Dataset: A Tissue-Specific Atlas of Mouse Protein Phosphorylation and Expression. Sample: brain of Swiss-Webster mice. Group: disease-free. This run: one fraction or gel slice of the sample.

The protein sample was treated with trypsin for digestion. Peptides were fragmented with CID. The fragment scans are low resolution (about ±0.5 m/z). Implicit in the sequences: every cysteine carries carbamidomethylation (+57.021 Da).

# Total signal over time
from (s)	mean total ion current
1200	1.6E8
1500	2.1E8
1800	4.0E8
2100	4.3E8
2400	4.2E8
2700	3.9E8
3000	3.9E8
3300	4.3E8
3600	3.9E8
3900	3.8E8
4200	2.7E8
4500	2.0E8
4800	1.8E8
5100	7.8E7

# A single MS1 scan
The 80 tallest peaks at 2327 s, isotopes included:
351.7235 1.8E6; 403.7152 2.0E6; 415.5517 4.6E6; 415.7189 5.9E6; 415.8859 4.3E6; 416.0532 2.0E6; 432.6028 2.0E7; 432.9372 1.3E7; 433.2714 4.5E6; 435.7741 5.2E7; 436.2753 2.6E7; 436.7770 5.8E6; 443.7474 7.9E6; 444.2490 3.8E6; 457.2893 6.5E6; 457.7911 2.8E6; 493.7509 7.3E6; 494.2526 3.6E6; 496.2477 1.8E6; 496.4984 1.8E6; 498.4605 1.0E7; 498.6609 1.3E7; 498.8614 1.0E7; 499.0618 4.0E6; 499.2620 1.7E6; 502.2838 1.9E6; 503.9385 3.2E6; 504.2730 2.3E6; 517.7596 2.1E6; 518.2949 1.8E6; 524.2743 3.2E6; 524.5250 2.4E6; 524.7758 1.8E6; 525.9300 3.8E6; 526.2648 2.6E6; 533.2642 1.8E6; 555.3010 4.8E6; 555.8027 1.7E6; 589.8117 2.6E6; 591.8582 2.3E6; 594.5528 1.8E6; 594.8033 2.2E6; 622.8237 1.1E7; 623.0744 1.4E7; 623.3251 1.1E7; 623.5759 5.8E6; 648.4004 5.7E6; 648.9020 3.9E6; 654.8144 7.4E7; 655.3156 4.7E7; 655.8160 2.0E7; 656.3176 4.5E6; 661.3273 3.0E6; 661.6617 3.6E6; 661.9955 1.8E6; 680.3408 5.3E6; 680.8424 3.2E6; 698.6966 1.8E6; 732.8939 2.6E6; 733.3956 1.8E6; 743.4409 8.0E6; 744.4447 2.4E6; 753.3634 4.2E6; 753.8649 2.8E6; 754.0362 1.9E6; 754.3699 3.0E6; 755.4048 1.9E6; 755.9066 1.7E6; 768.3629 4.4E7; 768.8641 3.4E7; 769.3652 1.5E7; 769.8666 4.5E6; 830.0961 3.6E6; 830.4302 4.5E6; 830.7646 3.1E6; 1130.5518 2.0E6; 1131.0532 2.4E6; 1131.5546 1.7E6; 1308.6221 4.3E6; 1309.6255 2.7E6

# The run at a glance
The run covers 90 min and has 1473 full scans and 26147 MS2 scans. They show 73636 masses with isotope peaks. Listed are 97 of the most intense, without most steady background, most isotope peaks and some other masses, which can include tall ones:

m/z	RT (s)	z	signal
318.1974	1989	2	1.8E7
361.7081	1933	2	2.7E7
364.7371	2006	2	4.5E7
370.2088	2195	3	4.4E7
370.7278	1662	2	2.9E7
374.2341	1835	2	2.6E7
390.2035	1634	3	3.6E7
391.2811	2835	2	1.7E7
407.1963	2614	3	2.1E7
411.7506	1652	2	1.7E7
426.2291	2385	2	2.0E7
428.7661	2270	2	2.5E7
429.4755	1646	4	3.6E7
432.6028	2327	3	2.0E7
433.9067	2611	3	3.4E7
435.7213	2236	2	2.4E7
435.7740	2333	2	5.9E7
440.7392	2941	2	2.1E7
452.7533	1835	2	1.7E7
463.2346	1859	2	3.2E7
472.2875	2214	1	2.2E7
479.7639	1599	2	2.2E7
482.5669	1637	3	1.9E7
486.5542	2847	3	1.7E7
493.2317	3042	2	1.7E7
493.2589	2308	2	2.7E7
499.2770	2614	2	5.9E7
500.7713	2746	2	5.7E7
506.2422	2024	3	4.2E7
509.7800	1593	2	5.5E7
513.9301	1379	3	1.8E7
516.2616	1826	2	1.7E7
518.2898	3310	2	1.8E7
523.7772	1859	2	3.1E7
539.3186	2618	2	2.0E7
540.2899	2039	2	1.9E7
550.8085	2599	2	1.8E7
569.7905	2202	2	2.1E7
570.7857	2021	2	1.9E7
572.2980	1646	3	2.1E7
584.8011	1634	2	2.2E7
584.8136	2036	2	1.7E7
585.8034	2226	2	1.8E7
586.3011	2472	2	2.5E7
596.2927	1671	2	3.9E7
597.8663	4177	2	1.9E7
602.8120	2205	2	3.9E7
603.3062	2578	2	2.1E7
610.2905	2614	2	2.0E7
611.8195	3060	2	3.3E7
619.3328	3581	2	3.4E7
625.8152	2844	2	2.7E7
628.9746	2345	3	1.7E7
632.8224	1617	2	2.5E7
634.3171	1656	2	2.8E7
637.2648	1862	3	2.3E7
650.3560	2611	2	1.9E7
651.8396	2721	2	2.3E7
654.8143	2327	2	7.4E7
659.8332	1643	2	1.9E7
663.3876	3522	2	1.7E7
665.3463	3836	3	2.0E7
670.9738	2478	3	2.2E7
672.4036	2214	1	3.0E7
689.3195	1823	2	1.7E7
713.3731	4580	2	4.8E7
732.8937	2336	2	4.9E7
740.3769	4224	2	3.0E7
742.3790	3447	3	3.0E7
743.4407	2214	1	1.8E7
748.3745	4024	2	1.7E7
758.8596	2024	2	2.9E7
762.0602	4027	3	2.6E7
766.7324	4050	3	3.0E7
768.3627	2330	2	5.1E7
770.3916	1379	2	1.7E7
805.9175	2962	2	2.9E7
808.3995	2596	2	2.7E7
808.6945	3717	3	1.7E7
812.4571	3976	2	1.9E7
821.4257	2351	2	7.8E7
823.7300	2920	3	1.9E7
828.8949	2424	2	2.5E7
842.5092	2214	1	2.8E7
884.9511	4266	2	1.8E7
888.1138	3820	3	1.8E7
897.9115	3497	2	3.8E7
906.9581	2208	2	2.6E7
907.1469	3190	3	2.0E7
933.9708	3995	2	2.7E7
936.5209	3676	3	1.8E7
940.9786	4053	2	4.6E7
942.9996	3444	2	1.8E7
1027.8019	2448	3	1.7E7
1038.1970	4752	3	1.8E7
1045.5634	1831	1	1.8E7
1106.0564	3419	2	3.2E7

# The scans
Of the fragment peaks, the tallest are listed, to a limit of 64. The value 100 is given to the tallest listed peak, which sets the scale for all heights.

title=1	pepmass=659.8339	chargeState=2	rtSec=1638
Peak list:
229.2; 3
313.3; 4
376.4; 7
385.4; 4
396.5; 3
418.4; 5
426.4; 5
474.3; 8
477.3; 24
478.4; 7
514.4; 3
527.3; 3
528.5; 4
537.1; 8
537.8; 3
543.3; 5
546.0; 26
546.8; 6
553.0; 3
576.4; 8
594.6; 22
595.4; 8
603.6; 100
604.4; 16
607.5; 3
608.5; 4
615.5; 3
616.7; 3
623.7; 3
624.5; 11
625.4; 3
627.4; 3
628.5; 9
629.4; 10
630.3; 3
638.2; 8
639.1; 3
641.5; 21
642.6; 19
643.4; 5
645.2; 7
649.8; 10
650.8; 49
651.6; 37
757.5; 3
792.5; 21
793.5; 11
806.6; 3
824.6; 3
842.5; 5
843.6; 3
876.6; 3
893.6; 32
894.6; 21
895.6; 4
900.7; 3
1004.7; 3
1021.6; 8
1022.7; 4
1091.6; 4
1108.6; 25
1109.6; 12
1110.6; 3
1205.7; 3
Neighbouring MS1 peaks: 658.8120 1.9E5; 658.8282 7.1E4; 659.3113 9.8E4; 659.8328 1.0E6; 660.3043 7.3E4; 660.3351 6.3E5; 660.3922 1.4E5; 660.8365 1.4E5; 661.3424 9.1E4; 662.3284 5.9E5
Candidate peptides:
- LPSQTESVTSNR - very high
Peak annotations: 376.4 [y3]; 477.3 [y4]; 576.4 [y5]; 792.5 [y7]; 893.6 [y8]; 1021.6 [y9]; 1108.6 [y10]; 1205.7 [y11]; 603.6 [y11^2]; 426.4 [b4]; 527.3 [b5]; 842.5 [b8]; 1004.7 [y9-NH3]; 1091.6 [y10-NH3]; 546.0 [y10-H2O^2]; 594.6 [y11-H2O^2]; 824.6 [b8-H2O]; 628.5 [a6]; 650.8 [precursor-H2O^2]; 478.4 [y4 isotope]; 793.5 [y7 isotope]; 843.6 [b8 isotope]; 894.6 [y8 isotope]; 1022.7 [y9 isotope]; 1109.6 [y10 isotope]

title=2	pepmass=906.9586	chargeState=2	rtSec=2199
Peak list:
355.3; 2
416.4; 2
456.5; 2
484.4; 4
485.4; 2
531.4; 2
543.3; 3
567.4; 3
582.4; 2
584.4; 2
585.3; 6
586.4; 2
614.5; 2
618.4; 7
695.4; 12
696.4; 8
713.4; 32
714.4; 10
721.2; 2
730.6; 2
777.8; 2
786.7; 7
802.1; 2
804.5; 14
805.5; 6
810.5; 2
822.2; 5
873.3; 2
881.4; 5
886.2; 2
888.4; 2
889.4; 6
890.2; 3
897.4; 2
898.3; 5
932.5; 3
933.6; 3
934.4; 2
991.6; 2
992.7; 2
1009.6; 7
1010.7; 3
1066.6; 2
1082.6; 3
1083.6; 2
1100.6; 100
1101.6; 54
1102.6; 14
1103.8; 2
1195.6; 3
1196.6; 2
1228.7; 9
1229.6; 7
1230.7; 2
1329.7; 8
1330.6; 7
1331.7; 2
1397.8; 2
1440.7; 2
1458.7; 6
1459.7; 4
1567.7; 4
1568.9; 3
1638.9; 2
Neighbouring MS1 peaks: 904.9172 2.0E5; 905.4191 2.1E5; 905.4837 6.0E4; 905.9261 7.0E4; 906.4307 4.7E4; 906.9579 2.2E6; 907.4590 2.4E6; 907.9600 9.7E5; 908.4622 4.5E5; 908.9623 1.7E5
Candidate peptides:
- AVAIETQPAQGESDAVAR - very high
Peak annotations: 416.4 [y4]; 531.4 [y5]; 618.4 [y6]; 804.5 [y8]; 932.5 [y9]; 1100.6 [y11]; 1228.7 [y12]; 1329.7 [y13]; 1458.7 [y14]; 355.3 [b4]; 484.4 [b5]; 585.3 [b6]; 713.4 [b7]; 810.5 [b8]; 881.4 [b9]; 1009.6 [b10]; 1066.6 [b11]; 1195.6 [b12]; 1397.8 [b14]; 1567.7 [b16]; 1638.9 [b17]; 1082.6 [y11-H2O]; 567.4 [b6-H2O]; 695.4 [b7-H2O]; 991.6 [b10-H2O]; 992.7 [b10-NH3]; 456.5 [a5]; 586.4 [b6 isotope]; 714.4 [b7 isotope]; 805.5 [y8 isotope]; 1010.7 [b10 isotope]; 1101.6 [y11 isotope]; 1196.6 [b12 isotope]; 1229.6 [y12 isotope]; 1330.6 [y13 isotope]; 1459.7 [y14 isotope]; 1568.9 [b16 isotope]

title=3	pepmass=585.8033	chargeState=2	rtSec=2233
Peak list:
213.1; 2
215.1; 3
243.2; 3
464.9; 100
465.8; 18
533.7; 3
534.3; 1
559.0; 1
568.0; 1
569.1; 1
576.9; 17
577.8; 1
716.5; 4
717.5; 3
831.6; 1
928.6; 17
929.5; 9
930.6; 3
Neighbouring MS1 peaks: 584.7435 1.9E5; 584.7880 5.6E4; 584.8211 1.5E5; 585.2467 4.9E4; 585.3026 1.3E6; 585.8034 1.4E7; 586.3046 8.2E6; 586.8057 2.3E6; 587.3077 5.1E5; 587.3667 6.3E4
Candidate peptides:
- EIPDPSSINAK - high
Peak annotations: 716.5 [y7]; 928.6 [y9]; 464.9 [y9^2]; 243.2 [b2]; 534.3 [b5-H2O]; 215.1 [a2]; 576.9 [precursor-H2O^2]; 929.5 [y9 isotope]

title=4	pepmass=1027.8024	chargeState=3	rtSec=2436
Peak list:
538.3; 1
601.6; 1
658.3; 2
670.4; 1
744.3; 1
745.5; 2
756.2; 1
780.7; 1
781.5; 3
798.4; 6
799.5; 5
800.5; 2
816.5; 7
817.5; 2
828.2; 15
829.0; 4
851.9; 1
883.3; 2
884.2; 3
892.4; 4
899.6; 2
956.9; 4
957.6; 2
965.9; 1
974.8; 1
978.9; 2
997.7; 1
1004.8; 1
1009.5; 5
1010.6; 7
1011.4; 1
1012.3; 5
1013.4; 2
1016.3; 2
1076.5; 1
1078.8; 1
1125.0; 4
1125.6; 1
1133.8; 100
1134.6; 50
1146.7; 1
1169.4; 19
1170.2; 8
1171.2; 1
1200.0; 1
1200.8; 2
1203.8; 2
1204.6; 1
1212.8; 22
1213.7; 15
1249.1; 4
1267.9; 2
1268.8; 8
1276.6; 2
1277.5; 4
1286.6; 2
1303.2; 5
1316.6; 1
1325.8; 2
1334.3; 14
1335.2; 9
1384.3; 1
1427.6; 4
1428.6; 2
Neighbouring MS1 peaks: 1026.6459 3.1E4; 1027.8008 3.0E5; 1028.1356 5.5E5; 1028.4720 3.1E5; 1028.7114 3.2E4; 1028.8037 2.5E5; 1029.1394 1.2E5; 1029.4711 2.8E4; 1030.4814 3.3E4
Candidate peptides:
- GEEVDQSAPEQEQPATVSHEEEQASTIR - very high
Peak annotations: 828.2 [y15^2]; 1133.8 [y20^2]; 1169.4 [y21^2]; 1212.8 [y22^2]; 1276.6 [y23^2]; 1334.3 [y24^2]; 816.5 [b8]; 1427.6 [b13]; 1010.6 [b19^2]; 817.5 [b8 isotope]; 1428.6 [b13 isotope]

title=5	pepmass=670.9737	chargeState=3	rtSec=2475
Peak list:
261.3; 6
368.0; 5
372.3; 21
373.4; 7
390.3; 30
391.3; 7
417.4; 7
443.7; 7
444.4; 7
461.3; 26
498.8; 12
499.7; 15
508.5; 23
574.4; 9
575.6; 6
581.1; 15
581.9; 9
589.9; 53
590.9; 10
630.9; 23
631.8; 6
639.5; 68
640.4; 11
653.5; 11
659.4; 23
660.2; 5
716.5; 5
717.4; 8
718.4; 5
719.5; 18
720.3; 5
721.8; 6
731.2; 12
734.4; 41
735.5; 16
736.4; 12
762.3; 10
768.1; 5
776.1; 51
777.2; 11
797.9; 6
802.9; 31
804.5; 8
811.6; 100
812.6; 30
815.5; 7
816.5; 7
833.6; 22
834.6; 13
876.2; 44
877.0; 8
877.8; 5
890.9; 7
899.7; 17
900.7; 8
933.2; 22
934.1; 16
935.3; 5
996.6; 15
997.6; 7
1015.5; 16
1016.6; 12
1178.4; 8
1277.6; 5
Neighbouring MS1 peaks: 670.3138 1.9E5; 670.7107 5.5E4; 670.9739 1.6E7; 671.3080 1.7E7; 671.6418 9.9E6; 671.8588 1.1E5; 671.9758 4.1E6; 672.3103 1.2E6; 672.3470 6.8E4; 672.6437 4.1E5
Candidate peptides:
- NVDKNDEAEYVCIAENK - very high
Peak annotations: 261.3 [y2]; 390.3 [y3]; 461.3 [y4]; 574.4 [y5]; 734.4 [y6]; 368.0 [y6^2]; 833.6 [y7]; 417.4 [y7^2]; 996.6 [y8]; 498.8 [y8^2]; 899.7 [y15^2]; 443.7 [b8^2]; 1015.5 [b9]; 508.5 [b9^2]; 1178.4 [b10]; 589.9 [b10^2]; 1277.6 [b11]; 639.5 [b11^2]; 719.5 [b12^2]; 776.1 [b13^2]; 811.6 [b14^2]; 876.2 [b15^2]; 933.2 [b16^2]; 372.3 [y3-H2O]; 717.4 [y6-NH3]; 373.4 [y3-H2O isotope]; 391.3 [y3 isotope]; 735.5 [y6 isotope]; 834.6 [y7 isotope]; 1016.6 [b9 isotope]

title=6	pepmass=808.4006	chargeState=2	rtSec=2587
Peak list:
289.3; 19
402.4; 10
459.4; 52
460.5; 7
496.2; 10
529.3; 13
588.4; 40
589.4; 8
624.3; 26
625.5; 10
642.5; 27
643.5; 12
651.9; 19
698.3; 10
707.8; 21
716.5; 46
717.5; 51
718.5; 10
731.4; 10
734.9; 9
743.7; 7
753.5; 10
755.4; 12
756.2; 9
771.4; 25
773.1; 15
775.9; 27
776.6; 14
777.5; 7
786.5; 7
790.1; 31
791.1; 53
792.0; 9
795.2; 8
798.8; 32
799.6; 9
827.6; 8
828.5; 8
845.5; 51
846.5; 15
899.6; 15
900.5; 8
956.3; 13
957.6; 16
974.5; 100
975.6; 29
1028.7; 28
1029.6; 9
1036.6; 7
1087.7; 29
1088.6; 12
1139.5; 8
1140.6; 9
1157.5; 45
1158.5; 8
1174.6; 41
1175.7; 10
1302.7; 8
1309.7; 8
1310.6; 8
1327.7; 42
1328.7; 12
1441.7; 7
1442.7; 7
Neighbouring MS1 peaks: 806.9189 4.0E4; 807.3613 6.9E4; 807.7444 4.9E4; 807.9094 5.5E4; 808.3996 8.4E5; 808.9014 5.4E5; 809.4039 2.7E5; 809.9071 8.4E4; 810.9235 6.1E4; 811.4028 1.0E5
Candidate peptides:
- AIEQSIEQEEGLNR - very high
Peak annotations: 289.3 [y2]; 402.4 [y3]; 459.4 [y4]; 588.4 [y5]; 717.5 [y6]; 845.5 [y7]; 974.5 [y8]; 1087.7 [y9]; 1174.6 [y10]; 1302.7 [y11]; 651.9 [y11^2]; 716.5 [y12^2]; 773.1 [y13^2]; 529.3 [b5]; 642.5 [b6]; 771.4 [b7]; 899.6 [b8]; 1028.7 [b9]; 1157.5 [b10]; 1327.7 [b12]; 1441.7 [b13]; 827.6 [y7-H2O]; 828.5 [y7-NH3]; 957.6 [y8-NH3]; 624.3 [b6-H2O]; 753.5 [b7-H2O]; 1139.5 [b10-H2O]; 1140.6 [b10-NH3]; 1309.7 [b12-H2O]; 460.5 [y4 isotope]; 589.4 [y5 isotope]; 643.5 [b6 isotope]; 718.5 [y6 isotope]; 846.5 [y7 isotope]; 900.5 [b8 isotope]; 975.6 [y8 isotope]; 1029.6 [b9 isotope]; 1088.6 [y9 isotope]; 1158.5 [b10 isotope]; 1175.7 [y10 isotope]; 1328.7 [b12 isotope]; 1442.7 [b13 isotope]

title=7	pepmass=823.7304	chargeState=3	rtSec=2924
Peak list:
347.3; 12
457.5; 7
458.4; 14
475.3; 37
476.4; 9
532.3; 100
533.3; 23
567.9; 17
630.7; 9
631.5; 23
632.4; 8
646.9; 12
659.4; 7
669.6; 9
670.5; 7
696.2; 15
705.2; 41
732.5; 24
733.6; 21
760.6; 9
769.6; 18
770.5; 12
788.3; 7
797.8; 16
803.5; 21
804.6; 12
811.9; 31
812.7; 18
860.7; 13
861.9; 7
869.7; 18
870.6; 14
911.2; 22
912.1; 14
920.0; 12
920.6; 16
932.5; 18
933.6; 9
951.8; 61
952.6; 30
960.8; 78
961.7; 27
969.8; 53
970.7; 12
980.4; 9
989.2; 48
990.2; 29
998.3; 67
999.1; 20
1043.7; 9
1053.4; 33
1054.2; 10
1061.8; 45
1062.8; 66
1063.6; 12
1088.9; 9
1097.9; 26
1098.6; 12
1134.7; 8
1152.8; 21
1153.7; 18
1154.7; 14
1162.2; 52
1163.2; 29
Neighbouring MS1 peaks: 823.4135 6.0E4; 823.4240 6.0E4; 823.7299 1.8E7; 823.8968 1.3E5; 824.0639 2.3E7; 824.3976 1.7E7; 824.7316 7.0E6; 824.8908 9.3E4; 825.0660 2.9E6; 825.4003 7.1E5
Candidate peptides:
- VTVDHAEEATVGQAEEATVGQAEK - very high
Peak annotations: 347.3 [y3]; 475.3 [y4]; 532.3 [y5]; 631.5 [y6]; 732.5 [y7]; 803.5 [y8]; 932.5 [y9]; 659.4 [y13^2]; 1152.8 [b11]; 669.6 [b13^2]; 705.2 [b14^2]; 769.6 [b15^2]; 869.7 [b17^2]; 920.0 [b18^2]; 969.8 [b19^2]; 998.3 [b20^2]; 1097.9 [b22^2]; 1162.2 [b23^2]; 457.5 [y4-H2O]; 1134.7 [b11-H2O]; 760.6 [b15-H2O^2]; 911.2 [b18-H2O^2]; 960.8 [b19-H2O^2]; 989.2 [b20-H2O^2]; 1053.4 [b10 or b21-H2O^2]; 1061.8 [y10 or b21^2]; 476.4 [y4 isotope]; 533.3 [y5 isotope]; 632.4 [y6 isotope]; 804.6 [y8 isotope]; 933.6 [y9 isotope]; 1153.7 [b11 isotope]

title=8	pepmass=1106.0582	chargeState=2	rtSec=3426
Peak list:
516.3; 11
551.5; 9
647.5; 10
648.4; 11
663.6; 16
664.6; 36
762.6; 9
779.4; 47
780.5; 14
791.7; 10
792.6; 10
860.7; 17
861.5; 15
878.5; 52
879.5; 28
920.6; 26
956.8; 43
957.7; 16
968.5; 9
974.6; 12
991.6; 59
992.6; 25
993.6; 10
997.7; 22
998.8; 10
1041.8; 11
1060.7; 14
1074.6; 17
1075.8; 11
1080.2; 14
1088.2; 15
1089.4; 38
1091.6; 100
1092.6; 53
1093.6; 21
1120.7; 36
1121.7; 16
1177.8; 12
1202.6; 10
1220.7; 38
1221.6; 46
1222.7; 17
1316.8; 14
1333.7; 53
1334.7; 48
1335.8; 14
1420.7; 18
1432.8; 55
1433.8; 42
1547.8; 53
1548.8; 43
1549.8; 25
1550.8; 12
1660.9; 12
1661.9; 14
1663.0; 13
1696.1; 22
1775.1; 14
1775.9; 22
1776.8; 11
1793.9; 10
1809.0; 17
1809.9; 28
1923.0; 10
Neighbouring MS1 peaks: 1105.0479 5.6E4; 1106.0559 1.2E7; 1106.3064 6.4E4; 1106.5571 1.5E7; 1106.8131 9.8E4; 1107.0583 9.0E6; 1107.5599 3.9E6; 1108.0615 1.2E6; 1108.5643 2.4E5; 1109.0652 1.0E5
Candidate peptides:
- LGEHNIDVLEGNEQFINAAK - very high
Peak annotations: 516.3 [y5]; 663.6 [y6]; 791.7 [y7]; 920.6 [y8]; 1091.6 [y10]; 1220.7 [y11]; 1333.7 [y12]; 1432.8 [y13]; 1547.8 [y14]; 1660.9 [y15]; 1775.1 [y16]; 956.8 [y17^2]; 551.5 [b5]; 664.6 [b6]; 779.4 [b7]; 878.5 [b8]; 991.6 [b9]; 1120.7 [b10]; 1177.8 [b11]; 1420.7 [b13]; 1809.0 [b16]; 1923.0 [b17]; 997.7 [b18^2]; 1074.6 [y10-NH3]; 1316.8 [y12-NH3]; 647.5 [b6-NH3]; 762.6 [b7-NH3]; 974.6 [b9-NH3]; 780.5 [b7 isotope]; 879.5 [b8 isotope]; 992.6 [b9 isotope]; 1092.6 [y10 isotope]; 1121.7 [b10 isotope]; 1334.7 [y12 isotope]; 1433.8 [y13 isotope]; 1661.9 [y15 isotope]

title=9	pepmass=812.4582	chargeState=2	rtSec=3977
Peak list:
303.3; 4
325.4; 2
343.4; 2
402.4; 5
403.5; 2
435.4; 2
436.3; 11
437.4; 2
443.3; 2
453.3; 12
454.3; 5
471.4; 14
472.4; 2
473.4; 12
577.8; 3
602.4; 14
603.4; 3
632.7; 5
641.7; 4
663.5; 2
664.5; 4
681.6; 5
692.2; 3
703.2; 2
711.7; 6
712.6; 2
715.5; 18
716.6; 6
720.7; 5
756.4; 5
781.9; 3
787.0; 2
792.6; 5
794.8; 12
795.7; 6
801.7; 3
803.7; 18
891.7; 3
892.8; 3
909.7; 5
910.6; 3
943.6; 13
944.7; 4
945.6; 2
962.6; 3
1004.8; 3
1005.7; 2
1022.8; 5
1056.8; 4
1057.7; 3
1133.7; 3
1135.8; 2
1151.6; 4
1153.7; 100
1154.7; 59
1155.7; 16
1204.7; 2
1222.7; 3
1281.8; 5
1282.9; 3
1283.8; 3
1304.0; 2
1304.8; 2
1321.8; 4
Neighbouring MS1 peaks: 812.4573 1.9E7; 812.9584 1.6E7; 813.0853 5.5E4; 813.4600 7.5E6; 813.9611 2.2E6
Candidate peptides:
- LAGTQPLEVLEAVQR - very high
Peak annotations: 303.3 [y2]; 402.4 [y3]; 473.4 [y4]; 602.4 [y5]; 715.5 [y6]; 943.6 [y8]; 1056.8 [y9]; 1153.7 [y10]; 1281.8 [y11]; 692.2 [y12^2]; 720.7 [y13^2]; 343.4 [b4]; 471.4 [b5]; 681.6 [b7]; 909.7 [b9]; 1022.8 [b10]; 1222.7 [b12]; 1321.8 [b13]; 1135.8 [y10-H2O]; 325.4 [b4-H2O]; 453.3 [b5-H2O]; 663.5 [b7-H2O]; 664.5 [b7-NH3]; 792.6 [b8-H2O]; 891.7 [b9-H2O]; 1004.8 [b10-H2O]; 1133.7 [b11-H2O]; 1204.7 [b12-H2O]; 1304.0 [b13-H2O]; 443.3 [a5]; 803.7 [precursor-H2O^2]; 403.5 [y3 isotope]; 472.4 [b5 isotope]; 603.4 [y5 isotope]; 716.6 [y6 isotope]; 910.6 [b9 isotope]; 944.7 [y8 isotope]; 1057.7 [y9 isotope]; 1154.7 [y10 isotope]; 1282.9 [y11 isotope]

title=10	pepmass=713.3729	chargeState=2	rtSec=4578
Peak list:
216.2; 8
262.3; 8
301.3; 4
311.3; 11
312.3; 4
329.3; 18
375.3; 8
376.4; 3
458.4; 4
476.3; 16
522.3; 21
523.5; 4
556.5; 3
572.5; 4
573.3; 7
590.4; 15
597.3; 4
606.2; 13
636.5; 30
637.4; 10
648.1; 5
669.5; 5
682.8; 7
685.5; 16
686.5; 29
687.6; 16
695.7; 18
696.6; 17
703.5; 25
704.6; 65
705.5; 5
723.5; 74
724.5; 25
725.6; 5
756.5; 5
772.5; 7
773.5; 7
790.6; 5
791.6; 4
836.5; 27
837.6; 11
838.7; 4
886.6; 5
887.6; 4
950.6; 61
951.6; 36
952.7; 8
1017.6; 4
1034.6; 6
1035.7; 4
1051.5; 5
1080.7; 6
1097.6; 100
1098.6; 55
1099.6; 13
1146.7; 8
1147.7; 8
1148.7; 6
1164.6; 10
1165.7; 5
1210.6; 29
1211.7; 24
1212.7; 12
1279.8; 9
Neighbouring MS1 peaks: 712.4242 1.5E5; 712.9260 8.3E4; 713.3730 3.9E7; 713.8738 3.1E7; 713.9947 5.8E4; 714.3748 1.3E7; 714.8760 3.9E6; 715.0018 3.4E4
Candidate peptides:
- NTLFNLSNFLDK - very high
Peak annotations: 262.3 [y2]; 375.3 [y3]; 522.3 [y4]; 636.5 [y5]; 723.5 [y6]; 836.5 [y7]; 950.6 [y8]; 1097.6 [y9]; 1210.6 [y10]; 606.2 [y10^2]; 216.2 [b2]; 329.3 [b3]; 476.3 [b4]; 590.4 [b5]; 703.5 [b6]; 790.6 [b7]; 1051.5 [b9]; 1164.6 [b10]; 1279.8 [b11]; 1080.7 [y9-NH3]; 311.3 [b3-H2O]; 458.4 [b4-H2O]; 572.5 [b5-H2O]; 573.3 [b5-NH3]; 685.5 [b6-H2O]; 686.5 [b6-NH3]; 772.5 [b7-H2O]; 886.6 [b8-H2O]; 1034.6 [b9-NH3]; 1146.7 [b10-H2O]; 1147.7 [b10-NH3]; 301.3 [a3]; 704.6 [precursor-H2O^2]; 637.4 [y5 isotope]; 687.6 [b6-NH3 isotope]; 724.5 [y6 isotope]; 837.6 [y7 isotope]; 951.6 [y8 isotope]; 1035.7 [b9-NH3 isotope]; 1098.6 [y9 isotope]; 1148.7 [b10-NH3 isotope]; 1165.7 [b10 isotope]; 1211.7 [y10 isotope]

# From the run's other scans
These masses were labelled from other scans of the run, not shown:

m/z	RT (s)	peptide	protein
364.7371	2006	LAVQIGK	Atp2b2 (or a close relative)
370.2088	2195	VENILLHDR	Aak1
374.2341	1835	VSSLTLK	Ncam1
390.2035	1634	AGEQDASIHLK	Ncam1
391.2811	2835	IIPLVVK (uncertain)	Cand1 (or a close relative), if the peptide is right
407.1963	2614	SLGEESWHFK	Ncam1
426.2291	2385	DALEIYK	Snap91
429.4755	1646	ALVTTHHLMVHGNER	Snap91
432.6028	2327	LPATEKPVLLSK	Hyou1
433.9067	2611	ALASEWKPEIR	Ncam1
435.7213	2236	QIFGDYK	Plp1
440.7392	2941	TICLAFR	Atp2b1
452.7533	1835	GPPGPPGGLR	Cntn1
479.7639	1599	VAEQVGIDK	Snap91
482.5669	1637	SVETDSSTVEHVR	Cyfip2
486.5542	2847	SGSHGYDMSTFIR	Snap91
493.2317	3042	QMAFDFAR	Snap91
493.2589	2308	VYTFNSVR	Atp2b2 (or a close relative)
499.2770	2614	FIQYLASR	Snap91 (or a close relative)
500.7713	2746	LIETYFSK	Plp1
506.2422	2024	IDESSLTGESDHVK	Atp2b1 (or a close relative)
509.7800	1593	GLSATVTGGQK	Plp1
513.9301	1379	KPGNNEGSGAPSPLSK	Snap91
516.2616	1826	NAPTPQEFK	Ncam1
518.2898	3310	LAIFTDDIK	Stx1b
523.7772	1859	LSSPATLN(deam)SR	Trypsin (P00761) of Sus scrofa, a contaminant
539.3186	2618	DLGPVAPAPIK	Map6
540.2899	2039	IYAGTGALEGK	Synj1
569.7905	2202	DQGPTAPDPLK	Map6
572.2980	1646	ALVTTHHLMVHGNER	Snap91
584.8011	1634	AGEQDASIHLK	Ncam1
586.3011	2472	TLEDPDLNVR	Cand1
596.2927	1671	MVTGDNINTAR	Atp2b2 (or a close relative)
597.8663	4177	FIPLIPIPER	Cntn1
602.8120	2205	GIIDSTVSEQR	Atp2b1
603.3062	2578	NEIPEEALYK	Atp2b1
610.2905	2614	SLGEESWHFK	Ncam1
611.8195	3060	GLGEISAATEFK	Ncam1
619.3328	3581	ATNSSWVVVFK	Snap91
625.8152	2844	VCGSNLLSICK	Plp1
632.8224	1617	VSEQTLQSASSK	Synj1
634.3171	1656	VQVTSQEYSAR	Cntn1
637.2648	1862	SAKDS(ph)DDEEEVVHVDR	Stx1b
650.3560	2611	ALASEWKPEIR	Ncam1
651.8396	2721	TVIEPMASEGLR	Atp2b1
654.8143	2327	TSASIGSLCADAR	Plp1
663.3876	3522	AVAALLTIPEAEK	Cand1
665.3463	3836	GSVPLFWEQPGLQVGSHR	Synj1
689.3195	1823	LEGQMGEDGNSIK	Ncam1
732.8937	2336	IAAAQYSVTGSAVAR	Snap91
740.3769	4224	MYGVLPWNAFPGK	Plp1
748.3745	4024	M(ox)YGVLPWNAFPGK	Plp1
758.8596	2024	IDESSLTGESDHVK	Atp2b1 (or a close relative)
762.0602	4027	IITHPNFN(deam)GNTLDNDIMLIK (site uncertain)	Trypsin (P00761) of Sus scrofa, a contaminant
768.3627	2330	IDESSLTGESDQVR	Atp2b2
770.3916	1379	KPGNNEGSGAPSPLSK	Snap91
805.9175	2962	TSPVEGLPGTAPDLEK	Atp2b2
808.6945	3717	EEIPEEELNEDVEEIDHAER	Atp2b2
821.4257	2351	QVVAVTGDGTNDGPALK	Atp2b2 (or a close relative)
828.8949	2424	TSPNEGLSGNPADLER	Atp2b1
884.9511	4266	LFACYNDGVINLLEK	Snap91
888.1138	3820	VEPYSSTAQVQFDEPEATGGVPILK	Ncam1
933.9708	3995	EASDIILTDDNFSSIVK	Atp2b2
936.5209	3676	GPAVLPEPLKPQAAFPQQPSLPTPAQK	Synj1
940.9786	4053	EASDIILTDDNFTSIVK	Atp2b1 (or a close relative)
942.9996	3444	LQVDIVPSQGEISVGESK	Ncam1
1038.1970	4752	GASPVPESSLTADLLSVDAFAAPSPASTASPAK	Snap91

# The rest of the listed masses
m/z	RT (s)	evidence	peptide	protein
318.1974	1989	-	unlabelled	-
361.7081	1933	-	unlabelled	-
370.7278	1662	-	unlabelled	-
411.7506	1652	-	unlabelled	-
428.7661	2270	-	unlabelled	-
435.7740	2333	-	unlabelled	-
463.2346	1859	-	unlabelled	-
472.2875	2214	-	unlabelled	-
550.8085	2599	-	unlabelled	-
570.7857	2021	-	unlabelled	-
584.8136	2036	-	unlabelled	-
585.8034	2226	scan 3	EIPDPSSINAK	Atp2b2
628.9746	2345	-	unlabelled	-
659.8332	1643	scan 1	LPSQTESVTSNR	Aak1
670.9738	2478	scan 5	NVDKNDEAEYVCIAENK	Ncam1
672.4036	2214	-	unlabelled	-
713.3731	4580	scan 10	NTLFNLSNFLDK	Snap91 (or a close relative)
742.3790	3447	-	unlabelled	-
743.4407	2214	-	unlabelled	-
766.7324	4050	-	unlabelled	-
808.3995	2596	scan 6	AIEQSIEQEEGLNR	Stx1b
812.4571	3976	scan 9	LAGTQPLEVLEAVQR	Uba1
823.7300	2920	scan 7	VTVDHAEEATVGQAEEATVGQAEK	Akap5
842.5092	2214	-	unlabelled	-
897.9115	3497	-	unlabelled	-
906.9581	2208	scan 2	AVAIETQPAQGESDAVAR	Map6
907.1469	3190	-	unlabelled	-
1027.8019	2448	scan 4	GEEVDQSAPEQEQPATVSHEEEQASTIR	Epb41l3
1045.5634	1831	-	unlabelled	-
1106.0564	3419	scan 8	LGEHNIDVLEGNEQFINAAK	Trypsin (P00761) of Sus scrofa, a contaminant

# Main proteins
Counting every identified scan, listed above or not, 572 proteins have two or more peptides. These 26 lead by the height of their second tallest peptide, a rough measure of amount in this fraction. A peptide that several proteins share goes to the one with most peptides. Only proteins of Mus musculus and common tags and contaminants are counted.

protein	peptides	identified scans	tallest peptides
Trypsin (P00761, Sus scrofa), a common contaminant	11	42	1.7E8 1.1E8 1.1E8
Myelin proteolipid protein (Plp1, P60202)	8	25	7.4E7 5.7E7 5.5E7
Plasma membrane calcium-transporting ATPase 2 (Atp2b2, Q9R0K7)	65	224	7.8E7 5.1E7 4.5E7
Clathrin coat assembly protein AP180 (Snap91, Q61548)	35	174	5.9E7 4.9E7 4.8E7
Plasma membrane calcium-transporting ATPase 1 (Atp2b1, G5E829)	35	109	4.6E7 4.2E7 3.9E7
Neural cell adhesion molecule 1 (Ncam1, P13595)	40	185	3.6E7 3.4E7 3.3E7
Syntaxin-1B (Stx1b, P61264)	19	58	2.7E7 2.3E7 1.8E7
Microtubule-associated protein 6 (Map6, Q7TSJ2)	51	167	2.6E7 2.2E7 2.1E7
Cullin-associated NEDD8-dissociated protein 1 (Cand1, Q6ZQ38)	69	155	2.5E7 2.1E7 1.7E7
Synaptojanin-1 (Synj1, Q8CHC4)	69	183	2.5E7 2.0E7 1.9E7
Cytoplasmic FMR1-interacting protein 2 (Cyfip2, Q5SQX6)	73	203	3.6E7 1.9E7 1.6E7
Contactin-1 (Cntn1, P12960)	47	144	2.8E7 1.9E7 1.7E7
AP2-associated protein kinase 1 (Aak1, Q3UHJ0)	38	80	4.4E7 1.9E7 1.2E7
Ubiquitin-like modifier-activating enzyme 1 (Uba1, Q02053)	50	138	1.9E7 1.5E7 1.1E7
Pyruvate carboxylase, mitochondrial (Pc, Q05920)	50	113	1.5E7 1.5E7 1.4E7
Sodium/potassium-transporting ATPase subunit alpha-2 (Atp1a2, Q6PIE5)	43	91	1.6E7 1.5E7 1.3E7
A-kinase anchor protein 5 (Akap5, D3YVF0)	28	56	1.9E7 1.4E7 1.2E7
Nck-associated protein 1 (Nckap1, P28660)	61	155	1.4E7 1.3E7 1.3E7
Neural cell adhesion molecule 2 (Ncam2, O35136)	31	75	1.4E7 1.3E7 1.0E7
ATP-citrate synthase (Acly, Q91V92)	48	142	1.3E7 1.2E7 1.0E7
Band 4.1-like protein 3 (Epb41l3, Q9WV92)	49	118	1.7E7 1.1E7 1.0E7
Oxidation resistance protein 1 (Oxr1, Q4KMM3)	39	86	1.2E7 1.1E7 9.6E6
Kinesin-1 heavy chain (Kif5b, Q61768)	46	76	1.3E7 1.1E7 8.5E6
G protein-regulated inducer of neurite outgrowth 1 (Gprin1, Q3UNH4)	30	56	1.1E7 1.1E7 9.7E6
Neuronal cell adhesion molecule (Nrcam, Q810U4)	35	97	1.0E7 9.9E6 9.2E6
Excitatory amino acid transporter 2 (Slc1a2, P43006)	15	44	1.4E7 9.8E6 3.1E6

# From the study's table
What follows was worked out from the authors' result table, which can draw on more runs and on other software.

**Protein content of mouse brain measured by GeLC-MS spectral counting (rows 1–344 of 3788)**

Whole brain from healthy mice was extracted, separated by SDS-PAGE and digested in gel slices, and the peptides were identified by LC-MS/MS. Proteins are ranked by the number of MS/MS spectra matched to them. The survey covered nine tissues and served as the protein-expression companion to a large phosphorylation atlas.

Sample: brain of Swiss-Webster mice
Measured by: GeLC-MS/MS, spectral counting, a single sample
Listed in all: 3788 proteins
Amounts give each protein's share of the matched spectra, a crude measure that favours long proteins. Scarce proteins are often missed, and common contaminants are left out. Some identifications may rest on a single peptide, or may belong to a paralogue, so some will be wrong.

Tubulin alpha-1A chain (Tuba1a): 1.1%; Cytoplasmic dynein 1 heavy chain 1 (Dync1h1): 0.93%; Microtubule-associated protein 2 (Mtap2): 0.84%; Tubulin beta-2B chain (Tubb2b): 0.79%; Clathrin heavy chain 1 (Cltc): 0.76%; Sodium/potassium-transporting ATPase subunit alpha-3 (Atp1a3): 0.73%; Microtubule-associated protein 1A (Mtap1a): 0.61%; Microtubule-associated protein 1B (Mtap1b): 0.55%; Neural cell adhesion molecule 1 (Ncam1): 0.55%; Creatine kinase B-type (Ckb): 0.54%; Spectrin alpha chain, brain (Spna2): 0.48%; DmX-like protein 2 (Dmxl2): 0.45%; Dihydropyrimidinase-related protein 2 (Dpysl2): 0.41%; Fructose-bisphosphate aldolase A (Aldoa): 0.39%; Plasma membrane calcium-transporting ATPase 2 (Atp2b2): 0.39%; Fatty acid synthase (Fasn): 0.39%; Heat shock protein HSP 90-beta (Hsp90ab1): 0.39%; Actin, cytoplasmic 1 (Actb): 0.38%; similar to Glyceraldehyde-3-phosphate dehydrogenase (Gm3200): 0.38%; Ankyrin-2 (Ank2): 0.37%; Spectrin beta chain, brain 1 (Spnb2): 0.34%; 14-3-3 protein zeta/delta (Ywhaz): 0.33%; Synaptojanin-1 (Synj1): 0.31%; Reticulon-4 (Rtn4): 0.29%.
Ubiquitin-like modifier-activating enzyme 1 (Uba1): 0.29%; Inositol 1,4,5-trisphosphate-gated calcium channel ITPR1 (Itpr1): 0.28%; Heat shock cognate 71 kDa protein (Hspa8): 0.28%; Talin-2 (Tln2): 0.28%; Neurobeachin (Nbea): 0.28%; Tubulin beta-4 chain (Tubb4): 0.27%; Aconitate hydratase, mitochondrial (Aco2): 0.27%; ATP synthase subunit beta, mitochondrial (Atp5b): 0.27%; Synapsin-1 (Syn1): 0.26%; Syntaxin-binding protein 1 (Stxbp1): 0.26%; Microtubule-associated protein 6 (Mtap6): 0.25%; Heat shock protein HSP 90-alpha (Hsp90aa1): 0.25%; Syntaxin-1B (Stx1b): 0.25%; 14-3-3 protein epsilon (Ywhae): 0.25%; Microtubule-actin cross-linking factor 1 (Macf1): 0.24%; Calcium-dependent secretion activator 1 (Cadps): 0.24%; Dynamin-1 (Dnm1): 0.24%; ATP synthase subunit alpha, mitochondrial (Atp5a1): 0.23%; Ryanodine receptor 2 (Ryr2): 0.23%; Gamma-enolase (Eno2): 0.22%; Synapsin-2 (Syn2): 0.22%; V-type proton ATPase catalytic subunit A (Atp6v1a): 0.22%; Sarcoplasmic/endoplasmic reticulum calcium ATPase 2 (Atp2a2): 0.22%; E3 ubiquitin-protein ligase UBR4 (Ubr4): 0.22%.
WD repeat-containing protein 7 (Wdr7): 0.22%; Vesicle-fusing ATPase (Nsf): 0.22%; Ubiquitin carboxyl-terminal hydrolase 9X (Usp9x): 0.21%; Dihydropyrimidinase-related protein 1 (Crmp1): 0.21%; Dynactin subunit 1 (Dctn1): 0.21%; Myosin-10 (Myh10): 0.21%; Pyruvate kinase isozymes M1/M2 (Pkm2): 0.21%; E3 ubiquitin-protein ligase HUWE1 (Huwe1): 0.2%; AP-2 complex subunit beta (Ap2b1): 0.2%; Elongation factor 1-alpha 1 (Eef1a1): 0.2%; Cytoplasmic FMR1-interacting protein 2 (Cyfip2): 0.2%; ADP/ATP translocase 1 (Slc25a4): 0.19%; Prolow-density lipoprotein receptor-related protein 1 (Lrp1): 0.19%; Sodium/potassium-transporting ATPase subunit alpha-2 (Atp1a2): 0.19%; Tenascin-R (Tnr): 0.19%; Putative uncharacterized protein (Hba-a2): 0.19%; Alpha-enolase (LOC100044223): 0.18%; Nck-associated protein 1 (Nckap1): 0.18%; Actin, alpha skeletal muscle (Acta1): 0.18%; Clathrin coat assembly protein AP180 (Snap91): 0.18%; Malate dehydrogenase, mitochondrial (Mdh2): 0.18%; Hemoglobin subunit beta-2 (Hbb-b2): 0.18%; Hemoglobin subunit beta-1 (Hbb-b1): 0.17%; 60 kDa heat shock protein, mitochondrial (Hspd1): 0.17%.
Huntingtin (Htt): 0.17%; Fructose-bisphosphate aldolase C (Aldoc): 0.17%; Elongation factor 2 (Eef2): 0.17%; 37 kDa protein (IPI00123176): 0.17%; 2',3'-cyclic-nucleotide 3'-phosphodiesterase (Cnp): 0.17%; Phosphoglycerate mutase 1 (Pgam1): 0.17%; Putative uncharacterized protein (Spnb3): 0.17%; Excitatory amino acid transporter 1 (Slc1a3): 0.17%; Excitatory amino acid transporter 2 (Slc1a2): 0.17%; Guanine nucleotide-binding protein G(I)/G(S)/G(T) subunit beta-1 (Gnb1): 0.17%; Transitional endoplasmic reticulum ATPase (Vcp): 0.16%; Plectin-1 (Plec1): 0.16%; Myosin-9 (Myh9): 0.16%; Nesprin-1 (Syne1): 0.16%; Triosephosphate isomerase (Tpi1): 0.16%; A-kinase anchor protein 12 (Akap12): 0.16%; ATP-dependent 6-phosphofructokinase, muscle type (Pfkm): 0.16%; Sodium/potassium-transporting ATPase subunit alpha-1 (Atp1a1): 0.16%; Band 4.1-like protein 3 (Epb4.1l3): 0.16%; Synaptosomal-associated protein 25 (Snap25): 0.16%; L-lactate dehydrogenase B chain (Ldhb): 0.16%; Neurochondrin (Ncdn): 0.15%; Plasma membrane calcium-transporting ATPase 1 (Atp2b1): 0.15%; Cullin-associated NEDD8-dissociated protein 1 (Cand1): 0.15%.
ATP-citrate synthase (Acly): 0.15%; Phosphoglycerate kinase 1 (Pgk1): 0.15%; Tenascin (Tnc): 0.15%; Aspartate aminotransferase, mitochondrial (Got2): 0.15%; Rab GDP dissociation inhibitor alpha (Gdi1): 0.15%; Tubulin beta-3 chain (Tubb3): 0.15%; Hexokinase-1 (Hk1): 0.14%; Glycerol-3-phosphate dehydrogenase, mitochondrial (Gpd2): 0.14%; Talin-1 (Tln1): 0.14%; Microtubule-associated protein tau (Mapt): 0.14%; Protein kinase C beta type (Prkcb): 0.14%; Intermembrane lipid transfer protein VPS13C (Vps13c): 0.14%; 14-3-3 protein gamma (Ywhag): 0.14%; AP-3 complex subunit delta-1 (Ap3d1): 0.14%; Synaptic vesicle glycoprotein 2A (Sv2a): 0.14%; Contactin-1 (Cntn1): 0.14%; Heat shock 70 kDa protein 4 (Hspa4): 0.14%; AP-2 complex subunit alpha-1 (Ap2a1): 0.14%; Triple functional domain protein (Trio): 0.14%; Ras-related protein Rab-3A (Rab3a): 0.14%; 1-phosphatidylinositol 4,5-bisphosphate phosphodiesterase beta-1 (Plcb1): 0.14%; Transketolase (Tkt): 0.14%; hypothetical protein LOC269700 isoform 1 (AU042671): 0.14%; Acetyl-CoA carboxylase 1 (Acaca): 0.14%.
Neurofibromin (Nf1): 0.13%; Ras-related protein Rab-3B (Rab3b): 0.13%; Endoplasmin (Hsp90b1): 0.13%; Myelin basic protein (Mbp): 0.13%; ATP-dependent 6-phosphofructokinase, platelet type (Pfkp): 0.13%; Dynamin-1-like protein (Dnm1l): 0.13%; 2-oxoglutarate dehydrogenase complex component E1 (Ogdh): 0.13%; Syntaxin-1A (Stx1a): 0.13%; 14-3-3 protein theta (Ywhaq): 0.13%; Serine/threonine-protein kinase mTOR (Mtor): 0.13%; Cytoskeleton-associated protein 5 (Ckap5): 0.13%; V-type proton ATPase subunit B, brain isoform (Atp6v1b2): 0.13%; Neurofascin (Nfasc): 0.12%; Bifunctional aminoacyl-tRNA synthetase (Eprs): 0.12%; Glutamine synthetase (Glul): 0.12%; Cytosolic acyl coenzyme A thioester hydrolase (Acot7): 0.12%; Malate dehydrogenase, cytoplasmic (Mdh1): 0.12%; D-beta-hydroxybutyrate dehydrogenase, mitochondrial (Bdh1): 0.12%; plasma membrane calcium ATPase 3 (Atp2b3): 0.12%; Phosphatidylinositol 4-kinase alpha (Pi4ka): 0.12%; Protein kinase C gamma type (Prkcc): 0.12%; L-lactate dehydrogenase A chain (Ldha): 0.12%; Reticulon-1 (Rtn1): 0.12%; Guanine nucleotide-binding protein G(o) subunit alpha (Gnao1): 0.12%.
Endoplasmic reticulum chaperone BiP (Hspa5): 0.12%; Stress-70 protein, mitochondrial (Hspa9): 0.12%; Neurocan core protein (Ncan): 0.12%; Succinyl-CoA:3-ketoacid coenzyme A transferase 1, mitochondrial (Oxct1): 0.12%; Dihydropyrimidinase-related protein 3 (Dpysl3): 0.12%; Intermembrane lipid transfer protein VPS13A (Vps13a): 0.12%; Reticulon-3 (Rtn3): 0.12%; Filamin-A (Flna): 0.12%; Dual E2 ubiquitin-conjugating enzyme/E3 ubiquitin-protein ligase BIRC6 (Birc6): 0.12%; Coatomer subunit alpha (Copa): 0.12%; Rab GDP dissociation inhibitor beta (Gdi2): 0.11%; Succinate dehydrogenase [ubiquinone] flavoprotein subunit, mitochondrial (Sdha): 0.11%; Putative uncharacterized protein (Pcx): 0.11%; Glycogen phosphorylase, brain form (Pygb): 0.11%; WD repeat and FYVE domain-containing protein 3 (Wdfy3): 0.11%; Receptor-type tyrosine-protein phosphatase zeta (Ptprz1): 0.11%; Citrate synthase, mitochondrial (Cs): 0.11%; Sacsin (Sacs): 0.11%; Tripeptidyl-peptidase 2 (Tpp2): 0.11%; Aspartate aminotransferase, cytoplasmic (Got1): 0.11%; Calreticulin (Calr): 0.11%; Puromycin-sensitive aminopeptidase (Npepps): 0.11%; Ubiquitin carboxyl-terminal hydrolase 5 (Usp5): 0.1%; Dystonin (Dst): 0.1%.
Peptidyl-prolyl cis-trans isomerase A (Ppia): 0.1%; Hypoxia up-regulated protein 1 (Hyou1): 0.1%; Plexin-A1 (Plxna1): 0.1%; Glutamate dehydrogenase 1, mitochondrial (Glud1): 0.1%; Solute carrier family 12 member 5 (Slc12a5): 0.1%; Creatine kinase U-type, mitochondrial (Ckmt1): 0.1%; Calmodulin-1 (Calm1): 0.1%; Fascin (Fscn1): 0.1%; Elongation factor 1-alpha 2 (Eef1a2): 0.1%; Ubiquitin carboxyl-terminal hydrolase isozyme L1 (Uchl1): 0.1%; Beta-soluble NSF attachment protein (Napb): 0.1%; Cytosolic 10-formyltetrahydrofolate dehydrogenase (Aldh1l1): 0.1%; AP2-associated protein kinase 1 (Aak1): 0.1%; Neural cell adhesion molecule L1 (L1cam): 0.1%; Tubulin beta-5 chain (Tubb5): 0.1%; Protein bassoon (Bsn): 0.1%; MAP kinase-activating death domain protein (Madd): 0.099%; DNA damage-binding protein 1 (Ddb1): 0.098%; 4-aminobutyrate aminotransferase, mitochondrial (Abat): 0.097%; Dynamin-like GTPase OPA1, mitochondrial (Opa1): 0.097%; Leucine-rich PPR motif-containing protein, mitochondrial (Lrpprc): 0.096%; Brefeldin A-inhibited guanine nucleotide-exchange protein 3 (D10Bwg1379e): 0.096%; AHNAK nucleoprotein isoform 1 (Ahnak): 0.096%; Glycogen phosphorylase, muscle form (Pygm): 0.096%.
GCN1 general control of amino-acid synthesis 1-like 1 (Gcn1l1): 0.095%; Synaptotagmin-1 (Syt1): 0.095%; (E3-independent) E2 ubiquitin-conjugating enzyme UBE2O (Ube2o): 0.095%; Heat shock 70 kDa protein 4L (Hspa4l): 0.094%; AP-3 complex subunit beta-2 (Ap3b2): 0.094%; Dihydropyrimidinase-related protein 5 (Dpysl5): 0.094%; Annexin A6 (Anxa6): 0.093%; Calcium-dependent secretion activator 2 (Cadps2): 0.091%; Myotubularin-related protein 5 (Sbf1): 0.091%; Carbonic anhydrase 2 (Car2): 0.091%; Protein piccolo (Pclo): 0.09%; Early endosome antigen 1 (Eea1): 0.089%; Dihydrolipoyl dehydrogenase, mitochondrial (Dld): 0.089%; Protein NDRG2 (Ndrg2): 0.089%; Glucose-6-phosphate isomerase (Gpi1): 0.089%; Oxidation resistance protein 1 (Oxr1): 0.088%; Brevican core protein (Bcan): 0.088%; Kinesin-like protein KIF21A (Kif21a): 0.088%; A-type potassium channel modulatory protein DPP6 (Dpp6): 0.087%; ADP-ribosylation factor 2 (Arf2): 0.087%; Heat shock protein 105 kDa (Hsph1): 0.086%; Myc box-dependent-interacting protein 1 (Bin1): 0.086%; AP-2 complex subunit alpha-2 (Ap2a2): 0.086%; Auxilin (Dnajc6): 0.085%.
Myristoylated alanine-rich C-kinase substrate (Marcks): 0.085%; Ubiquitin-ribosomal protein eL40 fusion protein (Uba52): 0.085%; Rho GDP-dissociation inhibitor 1 (Arhgdia): 0.085%; Erythrocyte protein band 4.1-like 1 (Epb4.1l1): 0.085%; Cytochrome c, somatic (Cycs): 0.083%; 14-3-3 protein eta (Ywhah): 0.082%; Dynamin-3 (Dnm3): 0.082%; Unconventional myosin-XVIIIa (Myo18a): 0.081%; Rho-associated protein kinase 2 (Rock2): 0.081%; Nucleoside diphosphate kinase B (Nme2): 0.081%; Ankyrin-1 (Ank1): 0.081%; Unconventional myosin-Va (Myo5a): 0.081%; Myelin proteolipid protein (Plp1): 0.081%; Sarcoplasmic/endoplasmic reticulum calcium ATPase 1 (Atp2a1): 0.08%; Eukaryotic translation initiation factor 3 subunit A (Eif3a): 0.08%; Pyruvate dehydrogenase E1 component subunit alpha, somatic form, mitochondrial (Pdha1): 0.08%; Phosphatidylethanolamine-binding protein 1 (Pebp1): 0.079%; Plexin-A4 (Plxna4): 0.079%; amylo-1,6-glucosidase, 4-alpha-glucanotransferase (Agl): 0.079%; WD repeat-containing protein 1 (Wdr1): 0.079%; Intersectin-1 (Itsn1): 0.079%; spectrin beta 1 (Spnb1): 0.078%; Neuronal membrane glycoprotein M6-b (Gpm6b): 0.078%; Peroxiredoxin-5, mitochondrial (Prdx5): 0.078%.
Long-chain-fatty-acid--CoA ligase ACSBG1 (Acsbg1): 0.077%; Alpha-adducin (Add1): 0.077%; Protocadherin 1 isoform 2 (Pcdh1): 0.077%; Solute carrier family 25 member 3 (Slc25a3): 0.077%; Long-chain-fatty-acid--CoA ligase 6 (Acsl6): 0.077%; Dihydropyrimidinase-related protein 4 (Dpysl4): 0.077%; NAD-dependent protein deacetylase sirtuin-2 (Sirt2): 0.076%; Peroxiredoxin-2 (Prdx2): 0.076%; golgi autoantigen, golgin subfamily b, macrogolgin 1 (Golgb1): 0.076%; Acetyl-CoA acetyltransferase, mitochondrial (Acat1): 0.076%; Vacuolar protein sorting-associated protein 35 (Vps35): 0.076%; Neural cell adhesion molecule 2 (Ncam2): 0.075%; Importin-5 (Ipo5): 0.075%; Alanyl-tRNA synthetase, cytoplasmic (Aars): 0.075%; Synaptic vesicle glycoprotein 2B (Sv2b): 0.074%; Mitochondrial proton/calcium exchanger protein (Letm1): 0.074%; Glucose 1,6-bisphosphate synthase (Pgm2l1): 0.073%; Neutral alpha-glucosidase AB (Ganab): 0.073%; AP-2 complex subunit mu (Ap2m1): 0.073%; Alpha-soluble NSF attachment protein (Napa): 0.073%; Tumor-related protein (Idh3b): 0.073%; Inorganic pyrophosphatase (Ppa1): 0.073%; 14-3-3 protein beta/alpha (Ywhab): 0.073%; Neuronal cell adhesion molecule (Nrcam): 0.073%.
Protein kinase C and casein kinase substrate in neurons protein 1 (Pacsin1): 0.072%; UDP-glucose:glycoprotein glucosyltransferase 1 (Ugcgl1): 0.072%; Protein furry homolog (Fry): 0.072%; Visinin-like protein 1 (Vsnl1): 0.072%; ES1 protein homolog, mitochondrial (LOC100046684): 0.071%; Serotransferrin (Trf): 0.071%; Annexin A5 (Anxa5): 0.071%; Glutaminase kidney isoform, mitochondrial (Gls): 0.071%; Tubulin alpha-1B chain (Tuba1b): 0.071%; Neurexin-1-alpha (Nrxn1): 0.07%; Fumarate hydratase, mitochondrial (Fh1): 0.07%; Ras-related protein Rab-1A (Rab1): 0.069%; Importin subunit beta-1 (Kpnb1): 0.069%; Isocitrate dehydrogenase [NAD] subunit alpha, mitochondrial (Idh3a): 0.069%; hect (homologous to the E6-AP (UBE3A) carboxyl terminus) domain and RCC1 (CHC1)-like domain (RLD) 1 (Herc1): 0.069%; V-type proton ATPase subunit C 1 (Atp6v1c1): 0.069%; Actin-related protein 2/3 complex subunit 2 (Arpc2): 0.069%; 26S proteasome non-ATPase regulatory subunit 1 (Psmd1): 0.069%; Protein disulfide-isomerase A3 (Pdia3): 0.068%; Isocitrate dehydrogenase [NAD] subunit gamma 1, mitochondrial (Idh3g): 0.068%; LisH domain and HEAT repeat-containing protein KIAA1468 (2310035C23Rik): 0.068%; Dynamin-2 (Dnm2): 0.068%; Kinesin heavy chain isoform 5C (Kif5c): 0.068%; 26S proteasome non-ATPase regulatory subunit 2 (Psmd2): 0.068%.
Alpha-synuclein (Snca): 0.066%; S-formylglutathione hydrolase (Esd): 0.066%; Rab3 GTPase-activating protein non-catalytic subunit (Rab3gap2): 0.066%; Multifunctional protein CAD (Cad): 0.065%; V-type proton ATPase subunit E 1 (Atp6v1e1): 0.065%; oxoglutarate dehydrogenase-like (Ogdhl): 0.065%; V-type proton ATPase 116 kDa subunit a 1 (Atp6v0a1): 0.065%; Kinesin-like protein KIF1A (Kif1a): 0.065%; Phosphatidylinositol transfer protein alpha isoform (Pitpna): 0.065%; Serine/threonine-protein kinase MRCK beta (Cdc42bpb): 0.065%; Valyl-tRNA synthetase (Vars): 0.065%; Rap guanine nucleotide exchange factor 2 (Rapgef2): 0.065%; 4.1G protein (Epb4.1l2): 0.064%; Sodium/calcium exchanger 2 (Slc8a2): 0.064%; Heat shock 70 kDa protein 12A (Hspa12a): 0.064%; Metabotropic glycine receptor (Gpr158): 0.064%; SH3-containing GRB2-like protein 3-interacting protein 1 (Sgip1): 0.064%; Guanine nucleotide-binding protein G(I)/G(S)/G(T) subunit beta-2 (Gnb2): 0.064%; Fatty acid-binding protein, brain (Fabp7): 0.064%; CAP-Gly domain-containing linker protein 1 (Clip1): 0.064%; Ubiquitin carboxyl-terminal hydrolase 24 (Usp24): 0.064%; Cathepsin D (Ctsd): 0.064%; Pyruvate dehydrogenase E1 component subunit beta, mitochondrial (Pdhb): 0.064%; Succinate--CoA ligase [ADP-forming] subunit beta, mitochondrial (Sucla2): 0.064%.
Trifunctional enzyme subunit alpha, mitochondrial (Hadha): 0.064%; G protein-regulated inducer of neurite outgrowth 1 (Gprin1): 0.063%; Disco-interacting protein 2 homolog B (Dip2b): 0.063%; Protein transport protein Sec31A (Sec31a): 0.063%; Serine/threonine-protein phosphatase 2A catalytic subunit beta isoform (Ppp2cb): 0.063%; Plexin-B1 (Plxnb1): 0.063%; Isoaspartyl peptidase/L-asparaginase (Asrgl1): 0.063%; Proteasome subunit alpha type-6 (Psma6): 0.062%; AP-1 complex subunit beta-1 (Ap1b1): 0.062%; Ubiquitin thioesterase OTUB1 (LOC100046081): 0.062%; Neural cell adhesion molecule L1-like protein (Chl1): 0.062%; Calbindin (Calb1): 0.062%; Synaptophysin (Syp): 0.062%; Beta-enolase (Eno3): 0.062%; Beta-synuclein (Sncb): 0.061%; Peroxiredoxin-6 (Prdx6): 0.061%; Importin-7 (Ipo7): 0.061%; Tyrosine-protein phosphatase non-receptor type substrate 1 (Sirpa): 0.061%; Amphiphysin (Amph): 0.061%; cGMP-dependent 3',5'-cyclic phosphodiesterase (Pde2a): 0.061%; Mitogen-activated protein kinase 1 (Mapk1): 0.061%; Sodium/potassium-transporting ATPase subunit beta-1 (Atp1b1): 0.061%; Glucocorticoid receptor DNA-binding factor 1 (Grlf1): 0.061%; Ras-related protein Rab-7a (Rab7): 0.061%.
Vacuolar protein sorting 13D (Vps13d): 0.061%; ATP-dependent 6-phosphofructokinase, liver type (Pfkl): 0.06%; Microtubule-associated protein RP/EB family member 3 (Mapre3): 0.06%; Fatty acid-binding protein 5 (Fabp5): 0.06%; CLIP-associating protein 2 (Clasp2): 0.06%; Brefeldin A-inhibited guanine nucleotide-exchange protein 2 (Arfgef2): 0.06%; S-adenosylhomocysteine hydrolase-like protein 1 (Ahcyl1): 0.06%; Mitochondrial glutamate carrier 1 (Slc25a22): 0.06%.

Tubulins, microtubule-associated proteins (MAP2, MAP1A, MAP1B) and synaptic machinery such as synapsin-1, syntaxin-1B, Munc18-1 (Stxbp1) and dynamin-1 dominate, along with the neuron-specific Na+/K+-ATPase alpha-3 subunit and gamma-enolase. Spectral counts grow with protein length as well as abundance, which helps explain why very large proteins such as cytoplasmic dynein heavy chain rank so high.